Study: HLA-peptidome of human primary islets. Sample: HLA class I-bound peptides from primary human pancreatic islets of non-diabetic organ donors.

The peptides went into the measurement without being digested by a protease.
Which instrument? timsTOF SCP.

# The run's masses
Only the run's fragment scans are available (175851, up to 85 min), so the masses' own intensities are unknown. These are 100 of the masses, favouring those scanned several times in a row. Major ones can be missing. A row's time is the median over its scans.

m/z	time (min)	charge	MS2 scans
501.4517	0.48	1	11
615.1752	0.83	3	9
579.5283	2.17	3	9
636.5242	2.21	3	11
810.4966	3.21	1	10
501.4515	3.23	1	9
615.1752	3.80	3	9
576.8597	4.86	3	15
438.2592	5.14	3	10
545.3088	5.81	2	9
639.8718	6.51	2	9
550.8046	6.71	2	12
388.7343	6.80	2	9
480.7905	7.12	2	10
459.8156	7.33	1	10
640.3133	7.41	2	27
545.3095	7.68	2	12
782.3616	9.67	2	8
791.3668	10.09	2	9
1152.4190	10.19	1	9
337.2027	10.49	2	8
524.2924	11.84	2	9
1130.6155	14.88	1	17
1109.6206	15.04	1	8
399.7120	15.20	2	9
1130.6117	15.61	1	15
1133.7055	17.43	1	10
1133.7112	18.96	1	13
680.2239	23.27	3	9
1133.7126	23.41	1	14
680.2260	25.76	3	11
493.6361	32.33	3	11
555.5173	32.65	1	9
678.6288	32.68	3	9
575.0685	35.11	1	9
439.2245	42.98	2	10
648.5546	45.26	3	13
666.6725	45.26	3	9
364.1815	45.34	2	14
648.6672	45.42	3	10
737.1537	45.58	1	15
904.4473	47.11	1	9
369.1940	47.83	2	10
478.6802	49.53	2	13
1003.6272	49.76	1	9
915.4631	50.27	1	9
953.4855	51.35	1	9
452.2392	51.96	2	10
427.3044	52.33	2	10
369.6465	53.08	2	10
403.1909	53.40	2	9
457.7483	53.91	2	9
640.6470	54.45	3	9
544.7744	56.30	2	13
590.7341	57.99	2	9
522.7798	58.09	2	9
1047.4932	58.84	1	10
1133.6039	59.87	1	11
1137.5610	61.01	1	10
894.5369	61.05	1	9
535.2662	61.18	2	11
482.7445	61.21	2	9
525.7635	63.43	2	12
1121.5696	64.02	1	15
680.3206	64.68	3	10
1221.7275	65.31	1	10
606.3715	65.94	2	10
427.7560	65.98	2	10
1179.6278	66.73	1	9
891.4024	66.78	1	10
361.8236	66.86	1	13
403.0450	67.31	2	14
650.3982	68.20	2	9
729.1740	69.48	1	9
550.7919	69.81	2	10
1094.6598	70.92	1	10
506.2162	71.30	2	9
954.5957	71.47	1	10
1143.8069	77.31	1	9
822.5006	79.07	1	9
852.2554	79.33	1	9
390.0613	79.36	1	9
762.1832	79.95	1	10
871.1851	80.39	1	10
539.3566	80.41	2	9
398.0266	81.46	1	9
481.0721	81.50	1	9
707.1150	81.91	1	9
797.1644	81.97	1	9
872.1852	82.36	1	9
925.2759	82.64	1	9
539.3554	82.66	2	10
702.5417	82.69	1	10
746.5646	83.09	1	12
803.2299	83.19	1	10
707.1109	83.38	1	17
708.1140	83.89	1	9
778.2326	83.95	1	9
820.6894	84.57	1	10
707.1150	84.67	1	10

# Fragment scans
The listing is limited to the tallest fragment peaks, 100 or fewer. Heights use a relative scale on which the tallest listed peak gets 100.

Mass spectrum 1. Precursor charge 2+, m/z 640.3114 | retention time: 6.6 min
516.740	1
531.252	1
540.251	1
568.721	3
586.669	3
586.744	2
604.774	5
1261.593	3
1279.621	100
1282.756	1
Top hit: SLQDTEEKSRS
P(correct): 60%
Competing matches: something else (confidence 40%)
Fragment annotation: 1279.62 = prec; 540.25 = y(9) 2+; 531.25 = y(9)-H2O 2+

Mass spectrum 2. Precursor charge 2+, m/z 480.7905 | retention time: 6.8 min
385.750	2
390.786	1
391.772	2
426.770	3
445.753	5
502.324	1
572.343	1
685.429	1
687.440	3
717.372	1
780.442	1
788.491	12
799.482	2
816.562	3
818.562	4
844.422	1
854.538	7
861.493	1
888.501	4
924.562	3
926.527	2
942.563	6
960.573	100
Top hit: ATTGKILEK
P(correct): 60%
Competing matches: TASKAIIEK (confidence 30%)
Fragment annotation (top candidate): 960.57 = prec; 788.49 = y(7); 687.44 = y(6); 385.75 = y(7)-H2O 2+; 685.43 = b(7); 572.34 = b(6); 502.32 = y(4)

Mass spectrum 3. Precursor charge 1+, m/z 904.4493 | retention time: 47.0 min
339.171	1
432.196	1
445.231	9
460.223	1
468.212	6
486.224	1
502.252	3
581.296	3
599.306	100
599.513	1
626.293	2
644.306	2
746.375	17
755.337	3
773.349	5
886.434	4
Top hit: ASFPGPSEL
P(correct): 99%
Fragment annotation: 599.31 = y(6); 746.38 = y(7); 445.23 = y(4); 468.21 = internal-PGPSE; 773.35 = b(8); 886.43 = prec-H2O; 581.30 = y(6)-H2O; 755.34 = b(8)-H2O; 502.25 = y(5); 644.31 = b(7); 626.29 = b(7)-H2O; 339.17 = internal-PGPS; 460.22 = b(5)

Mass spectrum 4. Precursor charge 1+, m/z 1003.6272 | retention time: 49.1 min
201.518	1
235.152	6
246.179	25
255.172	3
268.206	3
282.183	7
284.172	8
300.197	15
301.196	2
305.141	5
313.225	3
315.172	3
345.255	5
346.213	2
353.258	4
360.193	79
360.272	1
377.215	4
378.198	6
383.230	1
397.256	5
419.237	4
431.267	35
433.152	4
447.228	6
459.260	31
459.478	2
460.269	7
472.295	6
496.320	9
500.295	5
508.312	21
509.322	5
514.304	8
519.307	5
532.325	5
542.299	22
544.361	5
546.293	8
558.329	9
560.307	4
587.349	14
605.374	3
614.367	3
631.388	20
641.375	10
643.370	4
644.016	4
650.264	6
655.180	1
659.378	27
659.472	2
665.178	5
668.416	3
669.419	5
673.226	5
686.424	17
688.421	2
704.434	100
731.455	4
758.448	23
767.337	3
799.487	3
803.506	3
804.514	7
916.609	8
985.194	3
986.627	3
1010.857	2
Top hit: SLVPVYVKV
P(correct): 99%
Fragment annotation: 704.43 = y(6); 360.19 = internal-PVY; 459.26 = internal-VPVY; 659.38 = b(6); 246.18 = y(2); 758.45 = b(7); 508.31 = y(4); 631.39 = a(6); 300.20 = b(3); 587.35 = internal-PVYVK; 641.38 = b(6)-H2O; 496.32 = b(5); 916.61 = y(8); 460.27 = internal-VPVY isotope; 509.32 = y(4) isotope; 397.26 = b(4); 345.26 = y(3); 986.63 = prec-NH3; 803.51 = y(7); 301.20 = b(3) isotope

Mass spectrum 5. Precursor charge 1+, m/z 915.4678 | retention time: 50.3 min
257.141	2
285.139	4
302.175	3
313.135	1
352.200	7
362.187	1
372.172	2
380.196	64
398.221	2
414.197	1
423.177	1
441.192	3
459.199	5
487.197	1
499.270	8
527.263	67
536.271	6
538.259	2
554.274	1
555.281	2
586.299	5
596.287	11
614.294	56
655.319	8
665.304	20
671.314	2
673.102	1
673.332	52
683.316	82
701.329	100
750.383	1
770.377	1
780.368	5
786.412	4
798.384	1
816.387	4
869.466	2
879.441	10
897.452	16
Top hit: [Acetyl]-SIHFSSPV
P(correct): 99%
Fragment annotation: 701.33 = b(6); 683.32 = b(6)-H2O; 527.26 = b(4); 380.20 = b(3); 614.29 = b(5); 673.33 = y(6); 897.45 = prec-H2O; 596.29 = b(5)-H2O; 655.32 = y(6)-H2O; 499.27 = a(4); 352.20 = a(3); 536.27 = y(5); 459.20 = internal-HFSS; 780.37 = b(7)-H2O; 586.30 = a(5); 786.41 = y(7); 285.14 = internal-HF; 302.18 = y(3); 257.14 = internal-HF-CO; 398.22 = internal-IHF; 372.17 = internal-HFS; 798.38 = b(7); 770.38 = a(7)

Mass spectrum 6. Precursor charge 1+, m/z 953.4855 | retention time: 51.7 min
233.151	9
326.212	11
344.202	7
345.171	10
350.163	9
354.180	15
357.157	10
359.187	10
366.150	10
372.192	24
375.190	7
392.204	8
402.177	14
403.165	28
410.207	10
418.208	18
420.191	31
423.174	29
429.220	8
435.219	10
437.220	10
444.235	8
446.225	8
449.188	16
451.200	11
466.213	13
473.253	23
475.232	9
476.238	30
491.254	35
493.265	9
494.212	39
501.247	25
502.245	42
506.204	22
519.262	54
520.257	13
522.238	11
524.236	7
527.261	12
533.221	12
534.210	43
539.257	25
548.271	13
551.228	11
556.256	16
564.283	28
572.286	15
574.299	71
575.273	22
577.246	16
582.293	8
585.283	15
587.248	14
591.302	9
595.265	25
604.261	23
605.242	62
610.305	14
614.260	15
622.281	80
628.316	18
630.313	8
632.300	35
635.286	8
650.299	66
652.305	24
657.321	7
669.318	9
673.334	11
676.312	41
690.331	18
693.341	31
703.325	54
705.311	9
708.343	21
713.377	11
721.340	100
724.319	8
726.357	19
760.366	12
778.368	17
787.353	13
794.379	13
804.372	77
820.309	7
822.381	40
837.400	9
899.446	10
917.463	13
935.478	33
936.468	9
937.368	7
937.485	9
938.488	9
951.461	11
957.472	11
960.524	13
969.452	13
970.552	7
Top hit: VQGSFMATI
P(correct): 99%
Fragment annotation: 721.34 = b(7); 804.37 = b(8)-H2O; 650.30 = b(6); 703.33 = b(7)-H2O; 519.26 = b(5); 502.25 = b(5)-NH3; 822.38 = b(8); 632.30 = b(6)-H2O; 935.48 = prec-H2O; 693.34 = a(7); 420.19 = internal-QGSF; 423.17 = internal-GSFM; 564.28 = y(5)-H2O; 501.25 = b(5)-H2O; 372.19 = b(4); 708.34 = y(7)-H2O; 726.36 = y(7); 354.18 = b(4)-H2O; 520.26 = b(5) isotope; 794.38 = a(8); 451.20 = internal-FMAT; 366.15 = internal-SFM; 435.22 = y(4); 837.40 = y(8)-NH3; 669.32 = y(6); 936.47 = prec-NH3; 233.15 = y(2); 938.49 = prec-NH3 2nd isotope; 937.49 = prec-NH3 isotope; 582.29 = y(5)

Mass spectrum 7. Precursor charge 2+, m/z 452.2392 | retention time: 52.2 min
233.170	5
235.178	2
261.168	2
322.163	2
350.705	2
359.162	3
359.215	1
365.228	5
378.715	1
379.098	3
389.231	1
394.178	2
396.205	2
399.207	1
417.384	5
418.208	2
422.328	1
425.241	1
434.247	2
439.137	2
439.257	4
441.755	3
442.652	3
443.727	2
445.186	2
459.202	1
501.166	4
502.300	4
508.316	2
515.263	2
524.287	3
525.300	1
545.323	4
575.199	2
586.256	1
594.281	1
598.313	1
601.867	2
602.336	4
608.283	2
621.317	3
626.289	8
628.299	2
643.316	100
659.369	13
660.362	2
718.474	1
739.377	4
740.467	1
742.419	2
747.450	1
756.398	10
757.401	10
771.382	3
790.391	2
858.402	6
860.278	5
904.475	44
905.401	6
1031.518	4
Top hit: FIQRGGPE
P(correct): 99%
Fragment annotation: 643.32 = y(6); 659.37 = b(6); 756.40 = b(7); 626.29 = y(6)-NH3; 233.17 = a(2); 602.34 = b(5); 739.38 = b(7)-NH3; 545.32 = b(4); 359.16 = y(4); 515.26 = y(5); 322.16 = y(6) 2+; 443.73 = prec-NH3 2+; 660.36 = b(6) isotope; 261.17 = b(2); 389.23 = b(3); 378.72 = b(7) 2+

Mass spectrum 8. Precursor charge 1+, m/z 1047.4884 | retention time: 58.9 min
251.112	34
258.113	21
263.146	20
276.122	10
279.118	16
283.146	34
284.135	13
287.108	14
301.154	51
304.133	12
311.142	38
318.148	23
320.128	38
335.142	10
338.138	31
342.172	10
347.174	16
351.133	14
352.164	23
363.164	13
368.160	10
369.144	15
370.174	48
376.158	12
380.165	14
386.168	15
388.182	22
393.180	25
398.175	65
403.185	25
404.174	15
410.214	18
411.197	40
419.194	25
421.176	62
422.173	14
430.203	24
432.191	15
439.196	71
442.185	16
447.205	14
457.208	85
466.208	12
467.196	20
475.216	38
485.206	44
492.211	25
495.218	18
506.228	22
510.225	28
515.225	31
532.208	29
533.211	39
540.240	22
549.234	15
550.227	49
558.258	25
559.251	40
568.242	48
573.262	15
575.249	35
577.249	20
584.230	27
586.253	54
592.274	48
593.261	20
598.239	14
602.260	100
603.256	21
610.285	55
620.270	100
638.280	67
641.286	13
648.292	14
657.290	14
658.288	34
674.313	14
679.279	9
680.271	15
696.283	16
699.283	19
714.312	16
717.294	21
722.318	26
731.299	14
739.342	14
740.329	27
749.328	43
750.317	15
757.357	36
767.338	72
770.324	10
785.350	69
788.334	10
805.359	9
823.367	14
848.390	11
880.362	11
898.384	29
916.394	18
Top hit: AQTSSYFML
P(correct): 99%
Fragment annotation: 620.27 = b(6)-H2O; 457.21 = b(5)-H2O; 767.34 = b(7)-H2O; 785.35 = b(7); 638.28 = b(6); 398.18 = internal-SYF; 610.29 = a(6); 301.15 = b(3); 370.17 = b(4)-H2O; 485.21 = internal-SSYF; 320.13 = internal-SSY-H2O; 475.22 = b(5); 757.36 = a(7); 338.14 = internal-SSY; 898.38 = b(8)-H2O; 388.18 = b(4); 258.11 = internal-TSS-H2O; 263.15 = y(2); 410.21 = y(3); 916.39 = b(8); 442.19 = internal-YFM; 404.17 = internal-QTSS; 380.17 = internal-SYF-H2O; 848.39 = y(7); 276.12 = internal-TSS

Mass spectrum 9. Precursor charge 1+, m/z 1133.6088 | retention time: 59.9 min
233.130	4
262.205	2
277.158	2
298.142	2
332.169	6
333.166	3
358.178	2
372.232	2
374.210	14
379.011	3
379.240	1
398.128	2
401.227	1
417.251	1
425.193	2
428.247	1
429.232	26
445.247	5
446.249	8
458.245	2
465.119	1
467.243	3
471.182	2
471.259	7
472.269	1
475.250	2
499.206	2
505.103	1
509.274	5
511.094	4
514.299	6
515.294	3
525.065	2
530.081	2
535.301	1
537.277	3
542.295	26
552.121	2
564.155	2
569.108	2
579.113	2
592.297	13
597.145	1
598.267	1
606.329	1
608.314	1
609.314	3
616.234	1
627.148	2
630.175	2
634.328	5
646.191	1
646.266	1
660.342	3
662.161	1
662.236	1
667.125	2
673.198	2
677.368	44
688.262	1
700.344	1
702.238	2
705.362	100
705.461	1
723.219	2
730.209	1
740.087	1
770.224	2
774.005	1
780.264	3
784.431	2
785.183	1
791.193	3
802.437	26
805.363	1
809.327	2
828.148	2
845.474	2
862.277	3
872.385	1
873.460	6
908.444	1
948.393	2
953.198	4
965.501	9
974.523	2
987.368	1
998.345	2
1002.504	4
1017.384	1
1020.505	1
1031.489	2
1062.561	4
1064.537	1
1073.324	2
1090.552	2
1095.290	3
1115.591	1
Top hit: APYPLYPAEL
P(correct): 99%
Fragment annotation: 705.36 = b(6); 677.37 = a(6); 802.44 = b(7); 542.30 = b(5); 429.23 = y(4); 374.21 = internal-YPL; 592.30 = y(5); 965.50 = y(8); 471.26 = internal-PYPL; 873.46 = b(8); 332.17 = b(3); 514.30 = a(5); 445.25 = internal-LYPA; 634.33 = internal-PYPLY; 1062.56 = y(9); 1002.50 = b(9); 515.29 = a(5) isotope; 537.28 = internal-YPLY; 277.16 = internal-LY; 298.14 = internal-PAE; 358.18 = internal-PYP; 784.43 = b(7)-H2O; 472.27 = internal-PYPL isotope; 1115.59 = prec-H2O

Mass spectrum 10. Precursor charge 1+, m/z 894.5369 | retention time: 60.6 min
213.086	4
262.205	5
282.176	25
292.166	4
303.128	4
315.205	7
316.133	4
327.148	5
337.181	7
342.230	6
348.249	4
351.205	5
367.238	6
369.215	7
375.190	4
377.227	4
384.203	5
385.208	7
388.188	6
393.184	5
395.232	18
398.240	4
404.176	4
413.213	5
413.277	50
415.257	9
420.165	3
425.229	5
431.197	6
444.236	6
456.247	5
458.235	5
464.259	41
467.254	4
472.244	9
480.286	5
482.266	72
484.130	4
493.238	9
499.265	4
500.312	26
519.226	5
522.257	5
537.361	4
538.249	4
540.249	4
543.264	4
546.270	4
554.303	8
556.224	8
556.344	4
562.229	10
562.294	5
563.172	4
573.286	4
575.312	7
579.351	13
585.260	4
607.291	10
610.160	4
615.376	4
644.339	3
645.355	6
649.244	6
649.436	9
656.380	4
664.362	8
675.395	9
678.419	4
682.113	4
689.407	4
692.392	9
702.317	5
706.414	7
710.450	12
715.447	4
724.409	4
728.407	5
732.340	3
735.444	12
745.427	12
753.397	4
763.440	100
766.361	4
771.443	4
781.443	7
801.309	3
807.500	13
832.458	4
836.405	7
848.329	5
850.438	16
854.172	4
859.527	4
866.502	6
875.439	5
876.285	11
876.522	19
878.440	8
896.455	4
Top hit: SPPLSPLAL
P(correct): 99%
Fragment annotation: 763.44 = b(8); 482.27 = b(5); 413.28 = y(4); 464.26 = b(5)-H2O; 500.31 = y(5); 876.52 = prec-H2O; 395.23 = b(4); 807.50 = y(8); 579.35 = internal-PLSPLA; 710.45 = y(7); 735.44 = a(8); 745.43 = b(8)-H2O; 692.39 = b(7); 369.22 = internal-SPLA; 367.24 = a(4); 377.23 = b(4)-H2O

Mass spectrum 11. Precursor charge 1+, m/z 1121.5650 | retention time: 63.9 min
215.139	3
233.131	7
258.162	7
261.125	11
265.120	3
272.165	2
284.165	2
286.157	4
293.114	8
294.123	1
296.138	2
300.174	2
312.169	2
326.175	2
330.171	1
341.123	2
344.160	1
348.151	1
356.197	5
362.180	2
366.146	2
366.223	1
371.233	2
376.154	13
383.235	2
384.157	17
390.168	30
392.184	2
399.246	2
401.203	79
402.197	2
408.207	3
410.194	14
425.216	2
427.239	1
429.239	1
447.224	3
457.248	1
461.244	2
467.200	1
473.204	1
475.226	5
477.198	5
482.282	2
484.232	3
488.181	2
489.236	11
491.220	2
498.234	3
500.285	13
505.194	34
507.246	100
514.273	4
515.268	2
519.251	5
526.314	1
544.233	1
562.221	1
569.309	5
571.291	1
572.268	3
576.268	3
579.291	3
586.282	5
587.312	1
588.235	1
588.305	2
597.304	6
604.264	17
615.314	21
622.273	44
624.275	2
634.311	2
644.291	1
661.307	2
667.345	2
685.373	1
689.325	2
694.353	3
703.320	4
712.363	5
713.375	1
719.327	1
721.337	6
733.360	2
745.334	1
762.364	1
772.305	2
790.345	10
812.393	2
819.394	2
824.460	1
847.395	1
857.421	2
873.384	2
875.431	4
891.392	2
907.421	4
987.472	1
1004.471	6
Top hit: TLWVDPYEV
P(correct): 99%
Fragment annotation: 507.25 = y(4); 622.27 = y(5); 505.19 = internal-DPYE; 390.17 = internal-PYE; 615.31 = b(5); 604.26 = y(5)-H2O; 410.19 = y(3); 376.15 = internal-DPY; 500.29 = b(4); 489.24 = y(4)-H2O; 261.13 = internal-PY; 293.11 = internal-YE; 233.13 = internal-PY-CO; 258.16 = internal-WV-CO; 1004.47 = b(8); 721.34 = y(6); 597.30 = b(5)-H2O; 475.23 = internal-VDPY; 712.36 = b(6); 286.16 = internal-WV; 907.42 = y(7); 514.27 = internal-LWVD; 875.43 = b(7); 498.23 = internal-WVDP; 215.14 = b(2); 694.35 = b(6)-H2O; 265.12 = internal-YE-CO; 515.27 = internal-LWVD isotope; 482.28 = b(4)-H2O; 392.18 = y(3)-H2O; 300.17 = internal-LW; 857.42 = b(7)-H2O; 587.31 = a(5); 294.12 = internal-YE isotope; 713.38 = b(6) isotope

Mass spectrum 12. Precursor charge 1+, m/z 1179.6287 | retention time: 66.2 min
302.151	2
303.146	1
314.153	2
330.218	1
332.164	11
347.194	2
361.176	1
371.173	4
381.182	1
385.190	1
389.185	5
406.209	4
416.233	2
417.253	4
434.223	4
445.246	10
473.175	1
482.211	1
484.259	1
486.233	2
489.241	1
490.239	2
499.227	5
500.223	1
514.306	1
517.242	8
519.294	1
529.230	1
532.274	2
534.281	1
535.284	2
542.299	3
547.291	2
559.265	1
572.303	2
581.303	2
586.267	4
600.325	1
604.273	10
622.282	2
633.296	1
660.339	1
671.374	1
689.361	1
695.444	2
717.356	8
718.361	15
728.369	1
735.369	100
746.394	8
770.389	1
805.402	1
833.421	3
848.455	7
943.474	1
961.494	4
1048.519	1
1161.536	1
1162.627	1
Top hit: SPFLPGFSQSL
P(correct): 99%
Fragment annotation: 735.37 = y(7); 332.16 = b(3); 445.25 = b(4); 604.27 = internal-PGFSQS; 717.36 = y(7)-H2O; 746.39 = b(7); 517.24 = internal-PGFSQ; 848.46 = y(8); 389.19 = internal-PGFS; 417.25 = a(4); 961.49 = b(9); 434.22 = y(4); 542.30 = b(5); 833.42 = b(8); 302.15 = internal-PGF; 581.30 = y(5); 347.19 = y(3); 514.31 = a(5); 728.37 = b(7)-H2O; 943.47 = b(9)-H2O; 1048.52 = b(10)

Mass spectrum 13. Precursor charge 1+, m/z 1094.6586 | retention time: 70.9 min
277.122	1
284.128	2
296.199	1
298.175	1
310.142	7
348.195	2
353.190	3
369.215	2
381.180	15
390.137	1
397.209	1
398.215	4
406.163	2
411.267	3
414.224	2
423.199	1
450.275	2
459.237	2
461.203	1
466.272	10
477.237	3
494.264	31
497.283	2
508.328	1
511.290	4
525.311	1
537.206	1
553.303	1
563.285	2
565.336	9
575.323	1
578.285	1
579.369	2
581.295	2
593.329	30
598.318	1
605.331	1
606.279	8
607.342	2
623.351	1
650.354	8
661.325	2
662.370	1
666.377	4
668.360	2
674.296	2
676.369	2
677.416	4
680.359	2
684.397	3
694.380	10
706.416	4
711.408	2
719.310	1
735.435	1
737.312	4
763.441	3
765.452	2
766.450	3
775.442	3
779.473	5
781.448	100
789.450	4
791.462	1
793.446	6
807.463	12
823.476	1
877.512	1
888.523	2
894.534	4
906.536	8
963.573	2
Top hit: SLLPPDALVGL
P(correct): 99%
Fragment annotation: 781.45 = y(8); 494.26 = internal-PPDAL; 593.33 = internal-PPDALV; 381.18 = internal-PPDA; 807.46 = b(8); 694.38 = b(7); 906.54 = b(9); 310.14 = internal-PPD; 779.47 = a(8); 666.38 = y(7)-H2O; 894.53 = y(9); 789.45 = b(8)-H2O; 763.44 = y(8)-H2O; 684.40 = y(7); 411.27 = b(4); 888.52 = b(9)-H2O; 284.13 = internal-PDA; 676.37 = b(7)-H2O; 963.57 = b(10); 397.21 = internal-PDAL; 553.30 = internal-PDALVG; 508.33 = b(5); 605.33 = b(6)-H2O; 623.35 = b(6)

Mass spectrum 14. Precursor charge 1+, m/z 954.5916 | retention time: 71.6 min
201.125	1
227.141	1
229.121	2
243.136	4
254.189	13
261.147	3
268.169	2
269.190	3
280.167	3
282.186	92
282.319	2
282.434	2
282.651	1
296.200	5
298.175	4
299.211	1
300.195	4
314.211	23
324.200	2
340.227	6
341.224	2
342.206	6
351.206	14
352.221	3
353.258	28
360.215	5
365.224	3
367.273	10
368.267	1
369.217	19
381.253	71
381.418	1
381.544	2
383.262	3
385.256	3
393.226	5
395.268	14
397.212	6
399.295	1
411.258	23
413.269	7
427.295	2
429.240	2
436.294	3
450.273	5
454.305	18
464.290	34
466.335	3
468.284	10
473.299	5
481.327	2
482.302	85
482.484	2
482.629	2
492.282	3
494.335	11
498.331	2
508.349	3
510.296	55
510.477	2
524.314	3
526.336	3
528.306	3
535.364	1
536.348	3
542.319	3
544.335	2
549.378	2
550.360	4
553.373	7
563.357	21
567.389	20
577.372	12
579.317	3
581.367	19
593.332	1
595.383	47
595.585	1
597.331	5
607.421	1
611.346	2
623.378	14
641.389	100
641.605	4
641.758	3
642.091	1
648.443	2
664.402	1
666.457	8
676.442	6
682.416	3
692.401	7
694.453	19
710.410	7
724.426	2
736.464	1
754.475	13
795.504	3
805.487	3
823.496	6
Top hit: SLLPAIVEL
P(correct): 99%
Fragment annotation: 641.39 = y(6); 282.19 = internal-LPA; 482.30 = b(5); 381.25 = internal-PAIV; 510.30 = internal-PAIVE; 595.38 = b(6); 464.29 = b(5)-H2O; 314.21 = b(3); 411.26 = b(4); 567.39 = a(6); 694.45 = b(7); 454.31 = a(5); 623.38 = y(6)-H2O; 395.27 = internal-LLPA; 754.48 = y(7); 577.37 = b(6)-H2O; 666.46 = a(7); 823.50 = b(8); 342.21 = y(3)-H2O; 676.44 = b(7)-H2O; 360.22 = y(3); 473.30 = y(4); 243.14 = y(2)-H2O; 795.50 = a(8); 383.26 = a(4); 261.15 = y(2); 805.49 = b(8)-H2O; 544.34 = y(5); 736.46 = y(7)-H2O; 201.13 = b(2)

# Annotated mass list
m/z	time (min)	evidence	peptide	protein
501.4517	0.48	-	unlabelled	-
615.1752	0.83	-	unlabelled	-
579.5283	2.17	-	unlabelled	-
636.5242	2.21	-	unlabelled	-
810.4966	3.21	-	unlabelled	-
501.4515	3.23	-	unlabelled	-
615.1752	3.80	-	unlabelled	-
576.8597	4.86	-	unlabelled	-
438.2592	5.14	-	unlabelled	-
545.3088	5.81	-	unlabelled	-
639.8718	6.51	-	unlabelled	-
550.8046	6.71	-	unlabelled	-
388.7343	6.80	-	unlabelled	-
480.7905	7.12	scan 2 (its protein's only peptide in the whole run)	ATTGKILEK (uncertain)	DCAF17, if the peptide is right (rests on one peptide)
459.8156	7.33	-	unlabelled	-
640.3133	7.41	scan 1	SLQDTEEKSRS (uncertain)	GCG, if the peptide is right
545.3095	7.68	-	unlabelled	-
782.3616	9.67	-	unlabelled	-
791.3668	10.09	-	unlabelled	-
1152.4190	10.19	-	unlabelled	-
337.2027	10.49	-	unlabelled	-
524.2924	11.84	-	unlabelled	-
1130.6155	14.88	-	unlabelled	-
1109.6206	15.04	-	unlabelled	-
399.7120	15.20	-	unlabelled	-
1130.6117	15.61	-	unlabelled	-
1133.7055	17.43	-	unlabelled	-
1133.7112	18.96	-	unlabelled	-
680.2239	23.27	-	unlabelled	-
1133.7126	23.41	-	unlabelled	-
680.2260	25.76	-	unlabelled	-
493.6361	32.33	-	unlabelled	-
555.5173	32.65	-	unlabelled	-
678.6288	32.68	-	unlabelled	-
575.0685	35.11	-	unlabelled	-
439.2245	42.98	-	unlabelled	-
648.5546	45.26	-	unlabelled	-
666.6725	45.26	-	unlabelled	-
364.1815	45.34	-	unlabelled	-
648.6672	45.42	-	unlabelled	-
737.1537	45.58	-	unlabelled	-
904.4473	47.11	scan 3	ASFPGPSEL	GDF15
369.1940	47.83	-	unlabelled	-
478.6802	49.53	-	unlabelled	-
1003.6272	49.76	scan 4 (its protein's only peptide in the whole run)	SLVPVYVKV	ADNP2 (rests on one peptide)
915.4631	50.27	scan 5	[Acetyl]-SIHFSSPV	KRT7 (or a close relative)
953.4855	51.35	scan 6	VQGSFMATI	GLYR1
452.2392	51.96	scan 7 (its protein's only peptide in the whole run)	FIQRGGPE	KGD4 (rests on one peptide)
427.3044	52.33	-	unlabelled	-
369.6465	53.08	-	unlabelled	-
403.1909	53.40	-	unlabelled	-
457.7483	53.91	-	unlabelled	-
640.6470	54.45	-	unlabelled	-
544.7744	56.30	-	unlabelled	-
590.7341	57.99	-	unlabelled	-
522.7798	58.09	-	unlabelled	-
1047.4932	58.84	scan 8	AQTSSYFML	REG1A
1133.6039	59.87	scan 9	APYPLYPAEL	RBPMS
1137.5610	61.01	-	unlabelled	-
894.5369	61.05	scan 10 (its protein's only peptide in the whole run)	SPPLSPLAL	FHDC1 (rests on one peptide)
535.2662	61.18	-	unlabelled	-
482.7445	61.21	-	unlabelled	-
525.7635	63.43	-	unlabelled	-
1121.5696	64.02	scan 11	TLWVDPYEV	BTG1 (or a close relative)
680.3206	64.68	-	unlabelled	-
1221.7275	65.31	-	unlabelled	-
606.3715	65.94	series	likely a PEG-type polymer or detergent, one of a series with steps of C2H4O	-
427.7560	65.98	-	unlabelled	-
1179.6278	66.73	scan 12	SPFLPGFSQSL	DDIT4
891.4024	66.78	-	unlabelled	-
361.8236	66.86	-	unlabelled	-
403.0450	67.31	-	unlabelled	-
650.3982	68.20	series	likely a PEG-type polymer or detergent, one of a series with steps of C2H4O	-
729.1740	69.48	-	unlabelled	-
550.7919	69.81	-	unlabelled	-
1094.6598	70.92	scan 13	SLLPPDALVGL	SEC23B
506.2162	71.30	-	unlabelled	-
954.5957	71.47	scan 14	SLLPAIVEL	PPP2R1B (or a close relative)
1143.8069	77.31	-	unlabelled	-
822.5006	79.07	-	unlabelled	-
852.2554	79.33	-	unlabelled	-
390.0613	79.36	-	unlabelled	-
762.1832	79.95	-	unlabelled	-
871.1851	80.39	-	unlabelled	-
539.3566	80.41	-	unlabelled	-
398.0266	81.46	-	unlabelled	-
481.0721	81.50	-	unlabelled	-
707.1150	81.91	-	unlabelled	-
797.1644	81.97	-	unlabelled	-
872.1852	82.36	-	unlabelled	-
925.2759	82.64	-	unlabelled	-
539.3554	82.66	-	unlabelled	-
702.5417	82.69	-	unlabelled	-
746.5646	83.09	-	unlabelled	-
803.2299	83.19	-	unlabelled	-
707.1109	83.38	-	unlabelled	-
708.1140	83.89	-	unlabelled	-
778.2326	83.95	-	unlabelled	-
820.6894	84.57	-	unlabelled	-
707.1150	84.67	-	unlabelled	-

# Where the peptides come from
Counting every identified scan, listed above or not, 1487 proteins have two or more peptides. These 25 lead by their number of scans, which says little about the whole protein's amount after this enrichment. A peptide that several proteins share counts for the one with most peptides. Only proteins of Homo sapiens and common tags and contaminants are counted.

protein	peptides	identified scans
Keratin, type II cytoskeletal 8 (KRT8, P05787)	29	67
Cytochrome P450 1A1 (CYP1A1, P04798)	20	57
Keratin, type II cytoskeletal 7 (KRT7, P08729)	17	57
Sodium/potassium-transporting ATPase subunit alpha-1 (ATP1A1, P05023)	20	54
Cystic fibrosis transmembrane conductance regulator (CFTR, P13569)	27	51
Keratin, type I cytoskeletal 18 (KRT18, P05783)	21	49
Ubiquitin-like FUBI-ribosomal protein eS30 fusion protein (FAU, P62861)	7	41
Heat shock protein HSP 90-alpha (HSP90AA1, P07900)	21	39
Filamin-A (FLNA, P21333)	18	39
Insulin (INS, P01308)	15	38
Junction plakoglobin (JUP, P14923)	16	32
Myosin-9 (MYH9, P35579)	19	30
Clathrin heavy chain 1 (CLTC, Q00610)	21	27
Desmoplakin (DSP, P15924)	14	27
Keratin, type I cytoskeletal 19 (KRT19, P08727)	14	27
Vimentin (VIM, P08670)	12	26
BOS complex subunit NOMO1 (NOMO1, Q15155) (or a close relative)	11	26
Growth/differentiation factor 15 (GDF15, Q99988)	10	26
Annexin A2 (ANXA2, P07355)	10	26
Tubulin alpha-1B chain (TUBA1B, P68363) (or a close relative)	15	25
Spectrin beta chain, non-erythrocytic 1 (SPTBN1, Q01082)	15	24
Elongation factor 2 (EEF2, P13639)	15	24
Ubiquitin-ribosomal protein eL40 fusion protein (UBA52, P62987) (or a close relative)	7	24
RNA-binding protein with multiple splicing (RBPMS, Q93062)	5	24
Somatostatin (SST, P61278)	10	23